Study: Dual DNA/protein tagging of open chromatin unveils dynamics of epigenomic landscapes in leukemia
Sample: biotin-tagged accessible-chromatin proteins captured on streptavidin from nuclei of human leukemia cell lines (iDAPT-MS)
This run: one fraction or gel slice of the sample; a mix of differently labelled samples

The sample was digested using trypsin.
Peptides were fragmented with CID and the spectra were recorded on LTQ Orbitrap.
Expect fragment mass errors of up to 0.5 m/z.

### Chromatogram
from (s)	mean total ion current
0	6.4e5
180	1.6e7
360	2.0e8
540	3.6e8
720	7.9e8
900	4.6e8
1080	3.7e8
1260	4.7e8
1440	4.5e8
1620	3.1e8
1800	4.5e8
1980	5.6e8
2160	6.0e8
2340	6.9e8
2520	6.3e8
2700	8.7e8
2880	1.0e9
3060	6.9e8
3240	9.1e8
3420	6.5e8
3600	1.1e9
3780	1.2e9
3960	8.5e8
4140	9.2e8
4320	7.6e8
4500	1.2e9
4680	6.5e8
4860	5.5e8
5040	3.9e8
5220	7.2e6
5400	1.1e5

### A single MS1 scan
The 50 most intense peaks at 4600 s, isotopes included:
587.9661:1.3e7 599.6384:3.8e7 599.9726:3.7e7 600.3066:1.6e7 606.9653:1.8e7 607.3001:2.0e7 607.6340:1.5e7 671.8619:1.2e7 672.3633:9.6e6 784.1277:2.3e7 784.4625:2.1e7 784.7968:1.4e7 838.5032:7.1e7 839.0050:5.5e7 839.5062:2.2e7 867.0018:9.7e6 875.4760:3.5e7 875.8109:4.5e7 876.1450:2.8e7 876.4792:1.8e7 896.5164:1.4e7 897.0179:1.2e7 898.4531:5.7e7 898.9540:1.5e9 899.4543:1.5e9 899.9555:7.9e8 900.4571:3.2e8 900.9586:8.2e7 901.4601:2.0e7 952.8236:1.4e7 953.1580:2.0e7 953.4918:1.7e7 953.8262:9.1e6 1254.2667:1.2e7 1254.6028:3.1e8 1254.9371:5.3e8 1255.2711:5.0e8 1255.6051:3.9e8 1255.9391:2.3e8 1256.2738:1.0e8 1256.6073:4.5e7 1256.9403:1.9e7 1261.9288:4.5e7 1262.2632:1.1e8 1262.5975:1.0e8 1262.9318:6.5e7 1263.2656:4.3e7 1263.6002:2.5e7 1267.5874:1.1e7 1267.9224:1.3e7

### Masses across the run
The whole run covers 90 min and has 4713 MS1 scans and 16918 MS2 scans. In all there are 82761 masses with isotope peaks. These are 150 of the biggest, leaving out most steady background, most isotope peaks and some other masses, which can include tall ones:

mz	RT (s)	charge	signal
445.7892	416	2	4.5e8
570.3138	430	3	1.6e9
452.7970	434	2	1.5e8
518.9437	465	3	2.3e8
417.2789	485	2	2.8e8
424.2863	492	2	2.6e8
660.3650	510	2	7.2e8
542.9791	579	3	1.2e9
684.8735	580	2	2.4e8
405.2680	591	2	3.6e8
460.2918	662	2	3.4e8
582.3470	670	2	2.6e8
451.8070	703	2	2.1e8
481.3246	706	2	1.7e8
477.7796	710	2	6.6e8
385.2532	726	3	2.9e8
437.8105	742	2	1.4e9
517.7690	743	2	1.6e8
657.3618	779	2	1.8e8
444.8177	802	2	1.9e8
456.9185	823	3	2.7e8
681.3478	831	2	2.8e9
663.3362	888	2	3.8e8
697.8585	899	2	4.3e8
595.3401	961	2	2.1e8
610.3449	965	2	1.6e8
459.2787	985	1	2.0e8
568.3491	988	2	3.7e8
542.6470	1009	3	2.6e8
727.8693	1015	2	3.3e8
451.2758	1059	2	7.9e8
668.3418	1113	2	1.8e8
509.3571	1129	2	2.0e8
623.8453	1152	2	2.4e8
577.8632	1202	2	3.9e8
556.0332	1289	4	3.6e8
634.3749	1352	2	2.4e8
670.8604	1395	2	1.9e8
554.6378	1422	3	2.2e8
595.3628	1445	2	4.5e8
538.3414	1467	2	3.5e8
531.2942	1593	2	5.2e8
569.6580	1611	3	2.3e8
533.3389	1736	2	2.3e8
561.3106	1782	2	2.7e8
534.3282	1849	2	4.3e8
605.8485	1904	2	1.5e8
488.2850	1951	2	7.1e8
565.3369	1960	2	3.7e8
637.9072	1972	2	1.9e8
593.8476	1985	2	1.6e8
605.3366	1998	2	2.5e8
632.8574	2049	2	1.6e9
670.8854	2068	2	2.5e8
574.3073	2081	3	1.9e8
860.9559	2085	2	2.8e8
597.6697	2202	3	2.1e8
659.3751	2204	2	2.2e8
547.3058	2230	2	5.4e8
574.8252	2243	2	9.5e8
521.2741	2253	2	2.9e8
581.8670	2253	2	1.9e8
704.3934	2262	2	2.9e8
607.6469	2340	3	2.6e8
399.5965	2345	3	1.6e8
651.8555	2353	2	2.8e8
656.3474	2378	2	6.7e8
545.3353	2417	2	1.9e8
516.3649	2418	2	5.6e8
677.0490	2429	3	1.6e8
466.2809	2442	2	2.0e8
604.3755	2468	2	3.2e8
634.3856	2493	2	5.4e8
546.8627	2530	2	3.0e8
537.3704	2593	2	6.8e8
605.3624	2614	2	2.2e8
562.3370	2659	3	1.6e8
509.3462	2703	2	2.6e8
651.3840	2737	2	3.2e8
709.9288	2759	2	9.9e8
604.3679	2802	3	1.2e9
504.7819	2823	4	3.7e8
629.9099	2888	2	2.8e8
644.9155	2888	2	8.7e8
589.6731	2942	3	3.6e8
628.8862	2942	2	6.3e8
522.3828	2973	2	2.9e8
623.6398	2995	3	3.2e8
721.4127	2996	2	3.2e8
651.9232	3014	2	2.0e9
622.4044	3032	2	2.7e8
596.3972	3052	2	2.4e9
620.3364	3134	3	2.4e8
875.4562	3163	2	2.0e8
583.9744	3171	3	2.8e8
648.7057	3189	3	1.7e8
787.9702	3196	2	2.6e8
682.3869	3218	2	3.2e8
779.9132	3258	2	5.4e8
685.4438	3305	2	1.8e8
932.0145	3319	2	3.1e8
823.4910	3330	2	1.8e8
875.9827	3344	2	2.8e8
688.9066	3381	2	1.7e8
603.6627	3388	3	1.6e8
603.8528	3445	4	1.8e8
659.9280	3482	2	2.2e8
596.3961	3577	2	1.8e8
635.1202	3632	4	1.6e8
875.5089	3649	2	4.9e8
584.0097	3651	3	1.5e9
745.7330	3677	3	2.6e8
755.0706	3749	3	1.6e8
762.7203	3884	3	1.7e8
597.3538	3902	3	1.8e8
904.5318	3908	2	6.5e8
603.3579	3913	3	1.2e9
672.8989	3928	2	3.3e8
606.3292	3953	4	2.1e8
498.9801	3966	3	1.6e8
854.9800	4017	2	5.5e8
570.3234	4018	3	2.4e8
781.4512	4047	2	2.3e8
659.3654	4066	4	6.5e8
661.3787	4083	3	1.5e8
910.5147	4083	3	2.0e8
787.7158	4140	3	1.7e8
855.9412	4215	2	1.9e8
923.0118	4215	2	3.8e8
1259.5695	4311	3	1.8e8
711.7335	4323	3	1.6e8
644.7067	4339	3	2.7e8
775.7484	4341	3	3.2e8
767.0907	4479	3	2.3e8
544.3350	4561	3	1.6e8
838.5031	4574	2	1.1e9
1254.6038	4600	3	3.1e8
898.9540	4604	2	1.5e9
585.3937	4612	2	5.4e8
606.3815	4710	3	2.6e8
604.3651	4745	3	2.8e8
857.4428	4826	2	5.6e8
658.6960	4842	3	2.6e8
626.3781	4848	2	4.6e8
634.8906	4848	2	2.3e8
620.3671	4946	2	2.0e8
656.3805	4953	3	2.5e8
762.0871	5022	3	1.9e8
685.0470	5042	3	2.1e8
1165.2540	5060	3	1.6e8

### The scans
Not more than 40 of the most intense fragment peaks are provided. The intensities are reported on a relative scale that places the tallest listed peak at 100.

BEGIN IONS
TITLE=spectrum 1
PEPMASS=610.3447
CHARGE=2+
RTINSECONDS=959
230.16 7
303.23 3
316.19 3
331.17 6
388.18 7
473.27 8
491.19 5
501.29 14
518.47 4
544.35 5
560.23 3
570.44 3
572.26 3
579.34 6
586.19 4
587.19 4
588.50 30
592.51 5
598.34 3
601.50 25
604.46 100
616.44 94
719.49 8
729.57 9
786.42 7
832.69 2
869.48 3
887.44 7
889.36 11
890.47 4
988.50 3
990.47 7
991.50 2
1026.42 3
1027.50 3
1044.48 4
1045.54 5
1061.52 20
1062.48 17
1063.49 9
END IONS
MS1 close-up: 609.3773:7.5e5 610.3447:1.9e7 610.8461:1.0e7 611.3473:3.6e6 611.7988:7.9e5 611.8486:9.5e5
Top hit: [TMT6plex]-TGIDLGTTGR, confident
Interpreted peaks: y6 (604.46); b4 (616.44); parent-H2O++ (601.50); b3 (501.29); y9 (889.36); b5 (729.57); y7 (719.49); b6 (786.42); b2 (388.18); b7 (887.44); b1 (331.17); b9 (1045.54); y5 (491.19); y9 isotope (890.47); y6-NH3 (587.19); b8 (988.50); b7-H2O (869.48); a1 (303.23); y3-NH3 (316.19); b4-H2O (598.34)

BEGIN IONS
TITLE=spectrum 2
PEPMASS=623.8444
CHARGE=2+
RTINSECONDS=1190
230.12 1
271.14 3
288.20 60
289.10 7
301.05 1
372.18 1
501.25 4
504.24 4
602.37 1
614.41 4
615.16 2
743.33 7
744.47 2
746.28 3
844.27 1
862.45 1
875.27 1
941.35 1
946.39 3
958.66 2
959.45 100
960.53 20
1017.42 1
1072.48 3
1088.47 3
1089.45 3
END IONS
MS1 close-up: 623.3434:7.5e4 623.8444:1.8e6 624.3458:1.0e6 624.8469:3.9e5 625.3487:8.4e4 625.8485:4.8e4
Top hit: [TMT6plex]-AAELETDIR, confident
Interpreted peaks: b7 (959.45); y2 (288.20); b7 isotope (960.53); b5 (743.33); b3 (501.25); y4 (504.24); b4 (614.41); y2-NH3 (271.14); y6 (746.28); y8 (946.39); b8 (1072.48); b5 isotope (744.47); b2 (372.18)

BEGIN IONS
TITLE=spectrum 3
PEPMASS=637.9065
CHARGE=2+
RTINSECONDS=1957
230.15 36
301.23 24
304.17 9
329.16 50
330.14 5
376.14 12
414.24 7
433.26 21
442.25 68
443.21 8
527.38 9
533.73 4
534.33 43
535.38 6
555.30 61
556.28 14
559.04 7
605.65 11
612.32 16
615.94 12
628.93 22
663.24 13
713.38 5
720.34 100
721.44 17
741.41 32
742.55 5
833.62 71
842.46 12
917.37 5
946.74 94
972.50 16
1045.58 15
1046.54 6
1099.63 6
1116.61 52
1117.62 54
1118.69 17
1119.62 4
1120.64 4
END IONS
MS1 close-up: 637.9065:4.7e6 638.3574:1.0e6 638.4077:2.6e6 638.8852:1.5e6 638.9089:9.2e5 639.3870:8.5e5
Top hit: [TMT6plex]-VLLGETGK[TMT6plex], confident
Interpreted peaks: y5 (720.34); y7 (946.74); y6 (833.62); b2 (442.25); b3 (555.30); b1 (329.16); y3 (534.33); b5 (741.41); a1 (301.23); parent-H2O++ (628.93); y2 (433.26); y5 isotope (721.44); b4 (612.32); b3 isotope (556.28); y4 (663.24); y1 (376.14); b6 (842.46); a3 (527.38); b2 isotope (443.21); a2 (414.24); y3 isotope (535.38); b5 isotope (742.55); a5 (713.38)

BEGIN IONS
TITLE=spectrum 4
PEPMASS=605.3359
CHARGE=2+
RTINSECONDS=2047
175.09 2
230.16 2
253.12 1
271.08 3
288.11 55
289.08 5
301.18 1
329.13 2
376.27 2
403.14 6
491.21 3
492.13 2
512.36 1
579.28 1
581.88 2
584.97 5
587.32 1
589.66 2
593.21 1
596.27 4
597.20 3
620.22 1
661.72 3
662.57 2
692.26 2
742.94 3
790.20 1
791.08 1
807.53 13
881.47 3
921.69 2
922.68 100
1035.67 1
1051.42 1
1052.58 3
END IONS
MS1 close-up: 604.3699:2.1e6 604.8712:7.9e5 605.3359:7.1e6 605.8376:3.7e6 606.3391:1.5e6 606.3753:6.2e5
Top hit: [TMT6plex]-VYSLDDIR, confident
Interpreted peaks: b6 (922.68); y2 (288.11); b5 (807.53); y3 (403.14); parent-H2O++ (596.27); y7 (881.47); y2-NH3 (271.08); b1 (329.13); y1 (175.09)

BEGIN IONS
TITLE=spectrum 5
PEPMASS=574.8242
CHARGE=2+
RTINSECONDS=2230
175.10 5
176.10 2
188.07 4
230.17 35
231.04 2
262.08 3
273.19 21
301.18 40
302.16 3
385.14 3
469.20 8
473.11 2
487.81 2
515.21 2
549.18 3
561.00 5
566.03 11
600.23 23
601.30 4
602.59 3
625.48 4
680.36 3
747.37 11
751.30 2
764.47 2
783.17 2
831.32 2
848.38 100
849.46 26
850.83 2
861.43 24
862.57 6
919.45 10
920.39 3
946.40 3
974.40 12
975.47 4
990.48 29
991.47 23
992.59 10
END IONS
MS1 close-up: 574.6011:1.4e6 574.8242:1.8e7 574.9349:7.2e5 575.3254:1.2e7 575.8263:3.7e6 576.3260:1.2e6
Top hit: [TMT6plex]-APAMFNIR, confident
Interpreted peaks: y7 (848.38); b1 (301.18); y7 isotope (849.46); b6 (861.43); b4 (600.23); a1 (273.19); b7 (974.40); parent-H2O++ (566.03); b5 (747.37); b3 (469.20); b6 isotope (862.57); y1 (175.10); b4 isotope (601.30); b7 isotope (975.47); y5 (680.36); y4 (549.18); y3-NH3 (385.14); y7-NH3 (831.32); y6 (751.30)

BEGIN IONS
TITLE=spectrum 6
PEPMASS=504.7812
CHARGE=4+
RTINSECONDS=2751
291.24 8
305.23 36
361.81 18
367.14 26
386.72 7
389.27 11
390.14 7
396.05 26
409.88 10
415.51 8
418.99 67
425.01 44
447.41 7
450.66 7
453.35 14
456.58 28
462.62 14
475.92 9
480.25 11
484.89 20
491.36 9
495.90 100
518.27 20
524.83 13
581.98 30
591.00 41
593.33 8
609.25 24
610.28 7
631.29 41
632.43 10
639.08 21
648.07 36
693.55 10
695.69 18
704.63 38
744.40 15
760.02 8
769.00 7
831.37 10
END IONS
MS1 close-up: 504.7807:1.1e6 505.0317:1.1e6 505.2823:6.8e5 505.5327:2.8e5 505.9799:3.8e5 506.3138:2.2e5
Top hit: [TMT6plex]-HLEINPDHSIIETLR, confident
Interpreted peaks: b9+++ (425.01); y5 (631.29); y10++ (591.00); y12++ (704.63); y11++ (648.07); b3++ (305.23); b1 (367.14); b8+++ (396.05); b3 (609.25); y8++ (484.89); y4 (518.27); b4++ or y9+++ (361.81); y6 (744.40); b7++ (524.83); b2 (480.25); y3 (389.27); b10++ (693.55); y5 isotope (632.43); y7 (831.37); b8++ (593.33); y13-H2O++ (760.02); b3 isotope (610.28); y13++ (769.00)

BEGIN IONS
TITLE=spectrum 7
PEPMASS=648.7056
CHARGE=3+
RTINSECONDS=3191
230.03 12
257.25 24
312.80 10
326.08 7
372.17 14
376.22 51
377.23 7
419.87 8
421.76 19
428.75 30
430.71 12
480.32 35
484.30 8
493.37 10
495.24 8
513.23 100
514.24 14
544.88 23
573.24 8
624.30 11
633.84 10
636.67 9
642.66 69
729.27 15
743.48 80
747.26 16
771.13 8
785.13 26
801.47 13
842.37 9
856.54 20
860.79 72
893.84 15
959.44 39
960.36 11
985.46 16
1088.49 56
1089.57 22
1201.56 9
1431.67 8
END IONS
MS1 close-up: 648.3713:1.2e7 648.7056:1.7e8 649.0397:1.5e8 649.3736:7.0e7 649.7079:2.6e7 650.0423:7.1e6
Top hit: [TMT6plex]-ITESSLVEITEHK[TMT6plex], confident
Interpreted peaks: y2 (513.23); y4 (743.48); b8 (1088.49); y1 (376.22); b7 (959.44); b7++ (480.32); b12++ (785.13); y2++ (257.25); b8++ (544.88); b8 isotope (1089.57); y5 (856.54); b6-H2O++ (421.76); y6 (985.46); b5 (747.26); b5-H2O (729.27); y4++ (372.17); y2 isotope (514.24); y12++ (801.47); b6++ (430.71); b7 isotope (960.36); y3-H2O (624.30); y6++ (493.37); y9-H2O++ (633.84); b9 (1201.56); b6-H2O (842.37); b11 (1431.67); b3 (573.24); y6-H2O++ (484.30); y5-H2O++ (419.87); y1 isotope (377.23)

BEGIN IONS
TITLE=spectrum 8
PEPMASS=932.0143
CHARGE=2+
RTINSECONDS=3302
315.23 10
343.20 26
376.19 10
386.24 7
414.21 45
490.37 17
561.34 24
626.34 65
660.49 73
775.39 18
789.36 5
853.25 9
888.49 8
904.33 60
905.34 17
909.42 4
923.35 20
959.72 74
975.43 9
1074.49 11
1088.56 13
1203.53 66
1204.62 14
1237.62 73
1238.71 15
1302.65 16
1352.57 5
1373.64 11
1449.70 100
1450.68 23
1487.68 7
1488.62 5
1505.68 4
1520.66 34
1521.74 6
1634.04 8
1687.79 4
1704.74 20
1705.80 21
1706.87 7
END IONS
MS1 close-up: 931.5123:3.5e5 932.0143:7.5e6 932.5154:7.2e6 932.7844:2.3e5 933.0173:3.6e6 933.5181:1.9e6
Top hit: [TMT6plex]-LAPDYDALDVANK[TMT6plex], confident
Interpreted peaks: y11 (1449.70); y7 (959.72); y4 (660.49); y9 (1237.62); b9 (1203.53); b4 (626.34); b6 (904.33); b2 (414.21); y12 (1520.66); b1 (343.20); y3 (561.34); y11 isotope (1450.68); y5 (775.39); y2 (490.37); b6 isotope (905.34); b10 (1302.65); y9 isotope (1238.71); b9 isotope (1204.62); b8 (1088.56); y8 (1074.49); b11 (1373.64); a1 (315.23); y1 (376.19); b7 (975.43); y6 (888.49); b12 (1487.68); a2 (386.24); y12 isotope (1521.74); b12 isotope (1488.62); y10 (1352.57); b5 (789.36)

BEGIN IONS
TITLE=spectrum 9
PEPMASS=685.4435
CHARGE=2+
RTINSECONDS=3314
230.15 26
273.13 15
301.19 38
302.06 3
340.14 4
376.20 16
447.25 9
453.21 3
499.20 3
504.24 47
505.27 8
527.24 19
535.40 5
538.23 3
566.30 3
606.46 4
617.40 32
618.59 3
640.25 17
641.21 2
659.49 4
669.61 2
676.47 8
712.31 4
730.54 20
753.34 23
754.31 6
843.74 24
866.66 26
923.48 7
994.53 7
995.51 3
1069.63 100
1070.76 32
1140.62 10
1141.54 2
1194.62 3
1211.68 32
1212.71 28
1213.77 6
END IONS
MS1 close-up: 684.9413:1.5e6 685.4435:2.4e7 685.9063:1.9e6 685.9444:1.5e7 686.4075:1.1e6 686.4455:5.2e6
Top hit: [TMT6plex]-APELLLGAK[TMT6plex], confident
Interpreted peaks: y8 (1069.63); y3 (504.24); b1 (301.19); y4 (617.40); y8 isotope (1070.76); b6 (866.66); b5 (753.34); y5 (730.54); b3 (527.24); b4 (640.25); y1 (376.20); a1 (273.13); y2 (447.25); y3 isotope (505.27); parent-H2O++ (676.47); b8 (994.53); b7 (923.48); b5 isotope (754.31); y8++ (535.40); y4 isotope (618.59); b8 isotope (995.51); a3 (499.20); b4 isotope (641.21)

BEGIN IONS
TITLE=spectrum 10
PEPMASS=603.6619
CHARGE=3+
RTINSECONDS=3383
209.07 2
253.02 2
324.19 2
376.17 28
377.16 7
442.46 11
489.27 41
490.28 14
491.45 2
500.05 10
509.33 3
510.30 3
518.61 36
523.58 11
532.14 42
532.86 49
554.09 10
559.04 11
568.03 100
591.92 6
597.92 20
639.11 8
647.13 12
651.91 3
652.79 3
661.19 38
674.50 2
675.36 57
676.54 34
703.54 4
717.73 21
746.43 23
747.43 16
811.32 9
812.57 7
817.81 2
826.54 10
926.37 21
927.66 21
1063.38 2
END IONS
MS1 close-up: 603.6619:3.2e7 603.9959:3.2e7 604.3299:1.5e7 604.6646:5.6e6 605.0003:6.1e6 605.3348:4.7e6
Top hit: [TMT6plex]-FFGTEDHAWIK[TMT6plex], confident
Interpreted peaks: b8++ (568.03); y3 (675.36); b7++ (532.14); y2 (489.27); b9++ (661.19); y1 (376.17); y4 (746.43); b6 (926.37); b10++ (717.73); parent-H2O+++ (597.92); y2 isotope (490.28); y5++ (442.46); y6++ (500.05); b5 (811.32); b9-H2O++ (651.91); b7 (1063.38)

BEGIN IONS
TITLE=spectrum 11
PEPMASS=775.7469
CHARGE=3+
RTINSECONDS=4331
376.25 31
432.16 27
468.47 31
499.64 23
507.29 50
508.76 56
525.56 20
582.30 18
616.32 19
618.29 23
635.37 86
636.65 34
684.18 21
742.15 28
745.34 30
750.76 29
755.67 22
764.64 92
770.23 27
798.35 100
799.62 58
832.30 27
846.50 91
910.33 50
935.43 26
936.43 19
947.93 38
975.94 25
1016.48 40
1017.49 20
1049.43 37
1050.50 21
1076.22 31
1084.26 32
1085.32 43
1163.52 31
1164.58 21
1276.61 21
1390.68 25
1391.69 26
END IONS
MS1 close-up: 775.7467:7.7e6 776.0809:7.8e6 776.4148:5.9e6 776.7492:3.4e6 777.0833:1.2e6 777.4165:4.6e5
Top hit: [TMT6plex]-SDALETLGFLNHYQMK[TMT6plex], confident
Interpreted peaks: y4 (798.35); b12++ (764.64); y3 (635.37); b8++ (508.76); b14++ (910.33); y2 (507.29); b8 (1016.48); y14++ (947.93); y6 (1049.43); y1 (376.25); b9 (1163.52); y5++ (468.47); b5 (745.34); b2 (432.16); b11 isotope (1391.69); y5 (935.43); b15++ (975.94); b11 (1390.68); b8-H2O++ (499.64); y3-NH3 (618.29); y6 isotope (1050.50); y9++ (684.18); b9 isotope (1164.58); b10 (1276.61); b8 isotope (1017.49); y6++ (525.56); y5 isotope (936.43); b4 (616.32); b9++ (582.30)

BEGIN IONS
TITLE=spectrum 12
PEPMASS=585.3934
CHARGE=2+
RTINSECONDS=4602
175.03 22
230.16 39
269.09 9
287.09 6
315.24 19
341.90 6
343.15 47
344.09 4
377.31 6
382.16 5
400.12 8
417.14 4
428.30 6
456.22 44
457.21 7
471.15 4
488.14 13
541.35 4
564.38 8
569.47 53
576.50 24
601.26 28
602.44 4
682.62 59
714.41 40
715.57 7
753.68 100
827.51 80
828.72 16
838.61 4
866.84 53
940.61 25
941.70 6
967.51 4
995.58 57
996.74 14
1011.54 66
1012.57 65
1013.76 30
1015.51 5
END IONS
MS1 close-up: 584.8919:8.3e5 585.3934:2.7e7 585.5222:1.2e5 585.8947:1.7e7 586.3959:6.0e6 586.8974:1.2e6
Top hit: [TMT6plex]-LLILALER, confident
Interpreted peaks: y7 (827.51); b7 (995.58); b3 (569.47); b1 (343.15); b2 (456.22); y6 (714.41); y5 (601.26); parent-H2O++ (576.50); y1 (175.03); a1 (315.24); b7 isotope (996.74); y4 (488.14); y3-NH3 (400.12); y6 isotope (715.57); b2 isotope (457.21); y2-NH3 (287.09); a2 (428.30); a3 (541.35); y4-NH3 (471.15); y5 isotope (602.44); y3 (417.14); a6 (838.61); a7 (967.51)

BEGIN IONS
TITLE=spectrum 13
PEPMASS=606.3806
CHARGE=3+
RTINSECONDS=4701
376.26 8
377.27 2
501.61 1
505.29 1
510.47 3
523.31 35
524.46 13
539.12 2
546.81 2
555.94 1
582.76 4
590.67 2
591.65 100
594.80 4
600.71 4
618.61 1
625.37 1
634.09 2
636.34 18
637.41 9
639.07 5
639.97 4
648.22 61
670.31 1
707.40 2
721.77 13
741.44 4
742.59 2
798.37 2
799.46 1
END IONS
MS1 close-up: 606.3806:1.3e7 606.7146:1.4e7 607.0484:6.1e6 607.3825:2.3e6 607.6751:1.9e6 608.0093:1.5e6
Top hit: [TMT6plex]-IITLAGPTNAIFK[TMT6plex], confident
Interpreted peaks: b10++ (591.65); b11++ (648.22); y2 (523.31); y3 (636.34); b12++ (721.77); y2 isotope (524.46); y3 isotope (637.41); y1 (376.26); b11-H2O++ (639.07); b5 (741.44); y7++ (510.47); b6 (798.37); y1 isotope (377.27); b5 isotope (742.59); b6 isotope (799.46)

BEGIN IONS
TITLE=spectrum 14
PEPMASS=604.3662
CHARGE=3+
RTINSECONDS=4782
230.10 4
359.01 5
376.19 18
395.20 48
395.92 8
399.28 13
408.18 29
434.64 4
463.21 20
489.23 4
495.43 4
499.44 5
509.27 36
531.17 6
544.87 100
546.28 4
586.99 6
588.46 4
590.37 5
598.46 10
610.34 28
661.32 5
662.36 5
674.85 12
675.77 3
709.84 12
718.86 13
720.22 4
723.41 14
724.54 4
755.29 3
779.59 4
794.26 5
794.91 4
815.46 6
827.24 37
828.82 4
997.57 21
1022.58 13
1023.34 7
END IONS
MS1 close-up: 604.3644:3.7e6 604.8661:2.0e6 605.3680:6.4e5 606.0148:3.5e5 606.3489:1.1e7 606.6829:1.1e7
Top hit: [TMT6plex]-K[TMT6plex]SDVEAIFSK[TMT6plex], confident
Interpreted peaks: b6++ (544.87); b3++ (395.20); b5++ (509.27); y3 (610.34); y2 (463.21); y1 (376.19); y4 (723.41); y7 (1022.58); b9++ (718.86); b8++ (674.85); b9-NH3++ or b9-H2O++ (709.84); parent-H2O+++ (598.46); y4 isotope (724.54)

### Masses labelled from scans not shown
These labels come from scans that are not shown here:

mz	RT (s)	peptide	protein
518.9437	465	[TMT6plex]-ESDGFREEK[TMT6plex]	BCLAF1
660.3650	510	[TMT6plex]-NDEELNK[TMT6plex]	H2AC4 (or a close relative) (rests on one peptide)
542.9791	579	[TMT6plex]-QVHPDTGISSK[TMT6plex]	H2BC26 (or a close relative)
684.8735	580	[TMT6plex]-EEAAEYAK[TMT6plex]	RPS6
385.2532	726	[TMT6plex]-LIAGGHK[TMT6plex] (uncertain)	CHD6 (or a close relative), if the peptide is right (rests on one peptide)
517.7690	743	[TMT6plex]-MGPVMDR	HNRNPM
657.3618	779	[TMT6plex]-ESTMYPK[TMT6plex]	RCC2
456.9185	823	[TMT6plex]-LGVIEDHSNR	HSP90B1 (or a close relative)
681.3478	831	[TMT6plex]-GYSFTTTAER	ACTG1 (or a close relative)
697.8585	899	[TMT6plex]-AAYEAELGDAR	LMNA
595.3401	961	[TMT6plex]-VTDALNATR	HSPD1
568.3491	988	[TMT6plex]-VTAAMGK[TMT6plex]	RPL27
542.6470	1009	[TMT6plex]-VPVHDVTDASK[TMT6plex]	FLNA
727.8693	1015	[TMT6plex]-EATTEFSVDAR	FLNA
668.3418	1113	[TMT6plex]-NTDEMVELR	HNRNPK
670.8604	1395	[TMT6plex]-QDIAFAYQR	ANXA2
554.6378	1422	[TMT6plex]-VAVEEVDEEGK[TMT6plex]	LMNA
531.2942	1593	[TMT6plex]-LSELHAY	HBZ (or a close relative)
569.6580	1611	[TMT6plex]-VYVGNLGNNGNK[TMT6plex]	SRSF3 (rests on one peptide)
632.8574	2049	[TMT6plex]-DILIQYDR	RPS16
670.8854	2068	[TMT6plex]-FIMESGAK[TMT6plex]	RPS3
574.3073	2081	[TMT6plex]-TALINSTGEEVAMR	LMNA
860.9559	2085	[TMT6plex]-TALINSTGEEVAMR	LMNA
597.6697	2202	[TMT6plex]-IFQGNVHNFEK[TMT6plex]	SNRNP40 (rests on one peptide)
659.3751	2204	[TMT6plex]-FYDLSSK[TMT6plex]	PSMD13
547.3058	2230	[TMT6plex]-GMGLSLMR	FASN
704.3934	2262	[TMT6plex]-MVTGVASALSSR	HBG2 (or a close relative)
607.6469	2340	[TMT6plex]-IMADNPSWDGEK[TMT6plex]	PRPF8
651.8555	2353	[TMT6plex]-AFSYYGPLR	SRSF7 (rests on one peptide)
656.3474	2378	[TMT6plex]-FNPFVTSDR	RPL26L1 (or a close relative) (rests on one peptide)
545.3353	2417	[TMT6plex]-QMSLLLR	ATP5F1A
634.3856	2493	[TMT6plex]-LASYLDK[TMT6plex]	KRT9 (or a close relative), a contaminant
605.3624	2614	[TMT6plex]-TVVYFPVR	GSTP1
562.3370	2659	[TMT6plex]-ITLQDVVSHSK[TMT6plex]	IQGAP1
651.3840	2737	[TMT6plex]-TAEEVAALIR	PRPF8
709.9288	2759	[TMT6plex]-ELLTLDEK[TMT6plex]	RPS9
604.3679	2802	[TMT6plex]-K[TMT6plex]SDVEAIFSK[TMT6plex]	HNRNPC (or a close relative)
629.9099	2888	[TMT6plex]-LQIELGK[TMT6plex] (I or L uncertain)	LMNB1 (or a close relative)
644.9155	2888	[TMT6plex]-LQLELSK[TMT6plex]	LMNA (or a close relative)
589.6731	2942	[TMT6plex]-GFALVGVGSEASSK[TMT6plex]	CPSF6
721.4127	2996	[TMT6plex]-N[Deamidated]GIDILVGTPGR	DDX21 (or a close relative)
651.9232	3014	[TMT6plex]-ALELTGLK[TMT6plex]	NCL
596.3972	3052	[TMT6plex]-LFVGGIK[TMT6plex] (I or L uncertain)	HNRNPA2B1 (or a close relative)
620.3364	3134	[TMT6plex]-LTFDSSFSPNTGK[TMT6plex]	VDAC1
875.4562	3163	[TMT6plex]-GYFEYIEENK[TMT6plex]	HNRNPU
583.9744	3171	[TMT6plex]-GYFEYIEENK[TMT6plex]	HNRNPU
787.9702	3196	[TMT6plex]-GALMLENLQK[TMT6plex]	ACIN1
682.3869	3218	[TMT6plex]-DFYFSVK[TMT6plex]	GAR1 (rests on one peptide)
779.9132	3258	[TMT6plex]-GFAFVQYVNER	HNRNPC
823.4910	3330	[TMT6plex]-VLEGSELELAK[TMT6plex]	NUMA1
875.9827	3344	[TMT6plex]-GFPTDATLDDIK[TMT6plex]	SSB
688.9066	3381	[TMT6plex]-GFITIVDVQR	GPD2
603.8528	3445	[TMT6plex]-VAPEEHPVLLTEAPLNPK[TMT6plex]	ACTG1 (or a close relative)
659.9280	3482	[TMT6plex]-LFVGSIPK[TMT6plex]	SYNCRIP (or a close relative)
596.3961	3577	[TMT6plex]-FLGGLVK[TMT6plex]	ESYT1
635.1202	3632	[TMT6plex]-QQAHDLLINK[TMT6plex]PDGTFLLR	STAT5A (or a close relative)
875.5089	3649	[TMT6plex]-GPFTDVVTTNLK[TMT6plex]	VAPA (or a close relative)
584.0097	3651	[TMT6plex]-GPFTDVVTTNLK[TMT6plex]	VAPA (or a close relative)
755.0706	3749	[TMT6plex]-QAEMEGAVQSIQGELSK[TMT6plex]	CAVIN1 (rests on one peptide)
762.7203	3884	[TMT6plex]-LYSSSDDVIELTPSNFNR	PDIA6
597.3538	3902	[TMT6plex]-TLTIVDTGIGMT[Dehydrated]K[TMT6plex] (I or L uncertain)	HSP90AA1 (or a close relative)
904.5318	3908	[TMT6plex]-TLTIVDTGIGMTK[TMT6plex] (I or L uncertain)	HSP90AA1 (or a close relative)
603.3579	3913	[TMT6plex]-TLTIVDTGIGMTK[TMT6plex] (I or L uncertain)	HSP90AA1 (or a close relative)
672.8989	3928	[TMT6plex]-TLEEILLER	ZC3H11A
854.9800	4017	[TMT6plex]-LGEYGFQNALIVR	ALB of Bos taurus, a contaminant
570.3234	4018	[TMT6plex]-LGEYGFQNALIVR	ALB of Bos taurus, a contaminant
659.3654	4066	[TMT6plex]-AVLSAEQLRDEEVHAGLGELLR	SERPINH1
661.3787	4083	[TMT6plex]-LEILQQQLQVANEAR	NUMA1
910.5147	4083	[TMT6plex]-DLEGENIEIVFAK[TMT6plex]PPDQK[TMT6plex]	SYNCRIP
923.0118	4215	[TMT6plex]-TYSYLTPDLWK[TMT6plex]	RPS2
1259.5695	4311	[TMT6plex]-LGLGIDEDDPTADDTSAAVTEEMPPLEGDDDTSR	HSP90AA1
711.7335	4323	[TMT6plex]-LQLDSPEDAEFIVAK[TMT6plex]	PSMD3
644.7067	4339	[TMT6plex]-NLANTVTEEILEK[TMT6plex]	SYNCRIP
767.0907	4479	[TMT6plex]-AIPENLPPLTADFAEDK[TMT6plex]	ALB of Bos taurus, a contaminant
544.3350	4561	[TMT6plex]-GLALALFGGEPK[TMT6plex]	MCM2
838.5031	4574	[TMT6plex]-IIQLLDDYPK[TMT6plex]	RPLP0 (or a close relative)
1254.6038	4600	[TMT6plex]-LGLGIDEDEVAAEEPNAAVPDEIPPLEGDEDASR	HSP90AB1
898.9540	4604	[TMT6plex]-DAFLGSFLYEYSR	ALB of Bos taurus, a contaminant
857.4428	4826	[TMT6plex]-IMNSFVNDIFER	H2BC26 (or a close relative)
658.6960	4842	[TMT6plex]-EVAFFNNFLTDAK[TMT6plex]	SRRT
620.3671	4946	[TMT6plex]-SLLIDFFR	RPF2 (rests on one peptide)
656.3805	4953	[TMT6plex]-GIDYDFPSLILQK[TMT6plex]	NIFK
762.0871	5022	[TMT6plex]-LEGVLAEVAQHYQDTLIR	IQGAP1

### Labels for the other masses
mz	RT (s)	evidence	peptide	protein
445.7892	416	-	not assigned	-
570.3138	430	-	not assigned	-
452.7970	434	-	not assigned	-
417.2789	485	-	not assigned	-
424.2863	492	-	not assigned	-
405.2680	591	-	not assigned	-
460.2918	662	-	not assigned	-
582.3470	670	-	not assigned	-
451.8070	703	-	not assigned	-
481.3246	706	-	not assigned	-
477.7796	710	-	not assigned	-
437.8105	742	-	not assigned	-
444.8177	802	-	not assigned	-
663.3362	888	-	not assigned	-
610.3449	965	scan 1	[TMT6plex]-TGIDLGTTGR	RBM39
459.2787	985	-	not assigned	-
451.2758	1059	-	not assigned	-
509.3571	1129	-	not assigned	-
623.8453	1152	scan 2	[TMT6plex]-AAELETDIR	PRPF6
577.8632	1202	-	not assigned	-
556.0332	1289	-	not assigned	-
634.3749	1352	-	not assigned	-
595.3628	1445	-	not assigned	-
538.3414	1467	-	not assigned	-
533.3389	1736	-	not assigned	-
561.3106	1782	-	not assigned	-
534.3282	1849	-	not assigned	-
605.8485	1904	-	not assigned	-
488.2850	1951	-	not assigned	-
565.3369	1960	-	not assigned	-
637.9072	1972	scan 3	[TMT6plex]-VLLGETGK[TMT6plex]	RPS11
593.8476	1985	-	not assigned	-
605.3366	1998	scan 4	[TMT6plex]-VYSLDDIR	MCM6
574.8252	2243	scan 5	[TMT6plex]-APAMFNIR	RPS3A
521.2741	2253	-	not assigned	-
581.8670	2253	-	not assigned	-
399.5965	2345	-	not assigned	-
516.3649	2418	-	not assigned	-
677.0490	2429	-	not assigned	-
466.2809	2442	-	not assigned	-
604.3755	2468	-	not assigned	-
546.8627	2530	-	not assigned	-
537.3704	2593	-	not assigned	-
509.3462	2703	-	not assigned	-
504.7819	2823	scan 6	[TMT6plex]-HLEINPDHSIIETLR	HSP90AA1
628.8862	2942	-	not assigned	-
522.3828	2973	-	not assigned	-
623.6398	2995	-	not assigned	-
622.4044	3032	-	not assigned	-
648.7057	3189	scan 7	[TMT6plex]-ITESSLVEITEHK[TMT6plex]	SCAF11
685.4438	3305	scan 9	[TMT6plex]-APELLLGAK[TMT6plex]	CDK11A (or a close relative)
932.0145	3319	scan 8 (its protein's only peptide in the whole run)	[TMT6plex]-LAPDYDALDVANK[TMT6plex]	RPL23A (rests on one peptide)
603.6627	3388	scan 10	[TMT6plex]-FFGTEDHAWIK[TMT6plex]	GLYR1
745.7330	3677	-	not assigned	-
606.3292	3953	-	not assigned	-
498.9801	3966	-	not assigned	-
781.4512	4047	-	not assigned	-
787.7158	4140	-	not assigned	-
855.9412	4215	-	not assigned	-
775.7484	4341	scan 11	[TMT6plex]-SDALETLGFLNHYQMK[TMT6plex]	HNRNPL
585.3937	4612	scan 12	[TMT6plex]-LLILALER	PRPF8
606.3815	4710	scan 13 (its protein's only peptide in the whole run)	[TMT6plex]-IITLAGPTNAIFK[TMT6plex]	PCBP2 (rests on one peptide)
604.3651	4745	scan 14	[TMT6plex]-K[TMT6plex]SDVEAIFSK[TMT6plex]	HNRNPC (or a close relative)
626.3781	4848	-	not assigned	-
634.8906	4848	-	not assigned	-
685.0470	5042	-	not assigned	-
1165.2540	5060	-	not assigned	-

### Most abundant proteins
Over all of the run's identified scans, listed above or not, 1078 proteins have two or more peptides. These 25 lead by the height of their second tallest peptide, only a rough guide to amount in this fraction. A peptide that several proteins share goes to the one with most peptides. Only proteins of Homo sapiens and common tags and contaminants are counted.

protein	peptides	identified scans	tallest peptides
Histone H2B type 3-B (H2BC26, Q8N257) (or a close relative)	2	7	1.2e9 5.6e8
Albumin (ALB, P02769, Bos taurus), a common contaminant	14	43	1.5e9 5.5e8 2.3e8
Heterogeneous nuclear ribonucleoproteins C1/C2 (HNRNPC, P07910)	5	43	1.2e9 5.4e8 9.4e6
Prelamin-A/C (LMNA, P02545)	16	38	8.7e8 4.3e8 2.4e8
Heat shock protein HSP 90-alpha (HSP90AA1, P07900)	13	62	1.2e9 3.7e8 1.8e8
Pre-mRNA-processing-splicing factor 8 (PRPF8, Q6P2Q9)	11	32	5.4e8 3.2e8 2.6e8
Filamin-A (FLNA, P21333)	14	28	3.3e8 2.6e8 2.5e8
Heterogeneous nuclear ribonucleoprotein Q (SYNCRIP, O60506)	7	22	2.7e8 2.2e8 2.0e8
Actin, cytoplasmic 2 (ACTG1, P63261) (or a close relative)	7	25	2.8e9 1.8e8 8.3e6
Ras GTPase-activating-like protein IQGAP1 (IQGAP1, P46940)	14	16	1.9e8 1.6e8 4.7e7
Nuclear mitotic apparatus protein 1 (NUMA1, Q14980)	14	18	1.8e8 1.5e8 3.1e7
ATP synthase F(1) complex subunit alpha, mitochondrial (ATP5F1A, P25705)	6	13	1.9e8 1.4e8 4.7e7
Elongation factor 2 (EEF2, P13639)	7	16	5.8e8 1.3e8 1.3e7
Thyroid hormone receptor-associated protein 3 (THRAP3, Q9Y2W1)	5	7	3.8e8 1.3e8 1.0e8
Protein disulfide-isomerase A6 (PDIA6, Q15084)	3	5	1.7e8 1.3e8 1.6e6
DNA replication licensing factor MCM2 (MCM2, P49736)	9	13	1.6e8 1.2e8 1.1e7
Fatty acid synthase (FASN, P49327)	10	12	5.4e8 1.2e8 2.5e7
U5 small nuclear ribonucleoprotein 200 kDa helicase (SNRNP200, O75643)	13	20	1.4e8 1.1e8 9.7e7
ATP-dependent RNA helicase A (DHX9, Q08211)	14	17	1.4e8 1.1e8 4.5e7
Protein SON (SON, P18583)	10	13	1.1e8 1.1e8 7.6e7
Nucleolar RNA helicase 2 (DDX21, Q9NR30)	9	12	3.2e8 1.1e8 9.3e7
Heat shock 70 kDa protein 4 (HSPA4, P34932)	5	6	1.3e8 1.1e8 7.7e6
RNA-binding protein 39 (RBM39, Q14498)	2	5	1.6e8 1.1e8
Protein arginine N-methyltransferase 1 (PRMT1, Q99873)	2	3	1.4e8 1.1e8
Core histone macro-H2A.1 (MACROH2A1, O75367)	4	13	4.5e8 9.9e7 4.5e7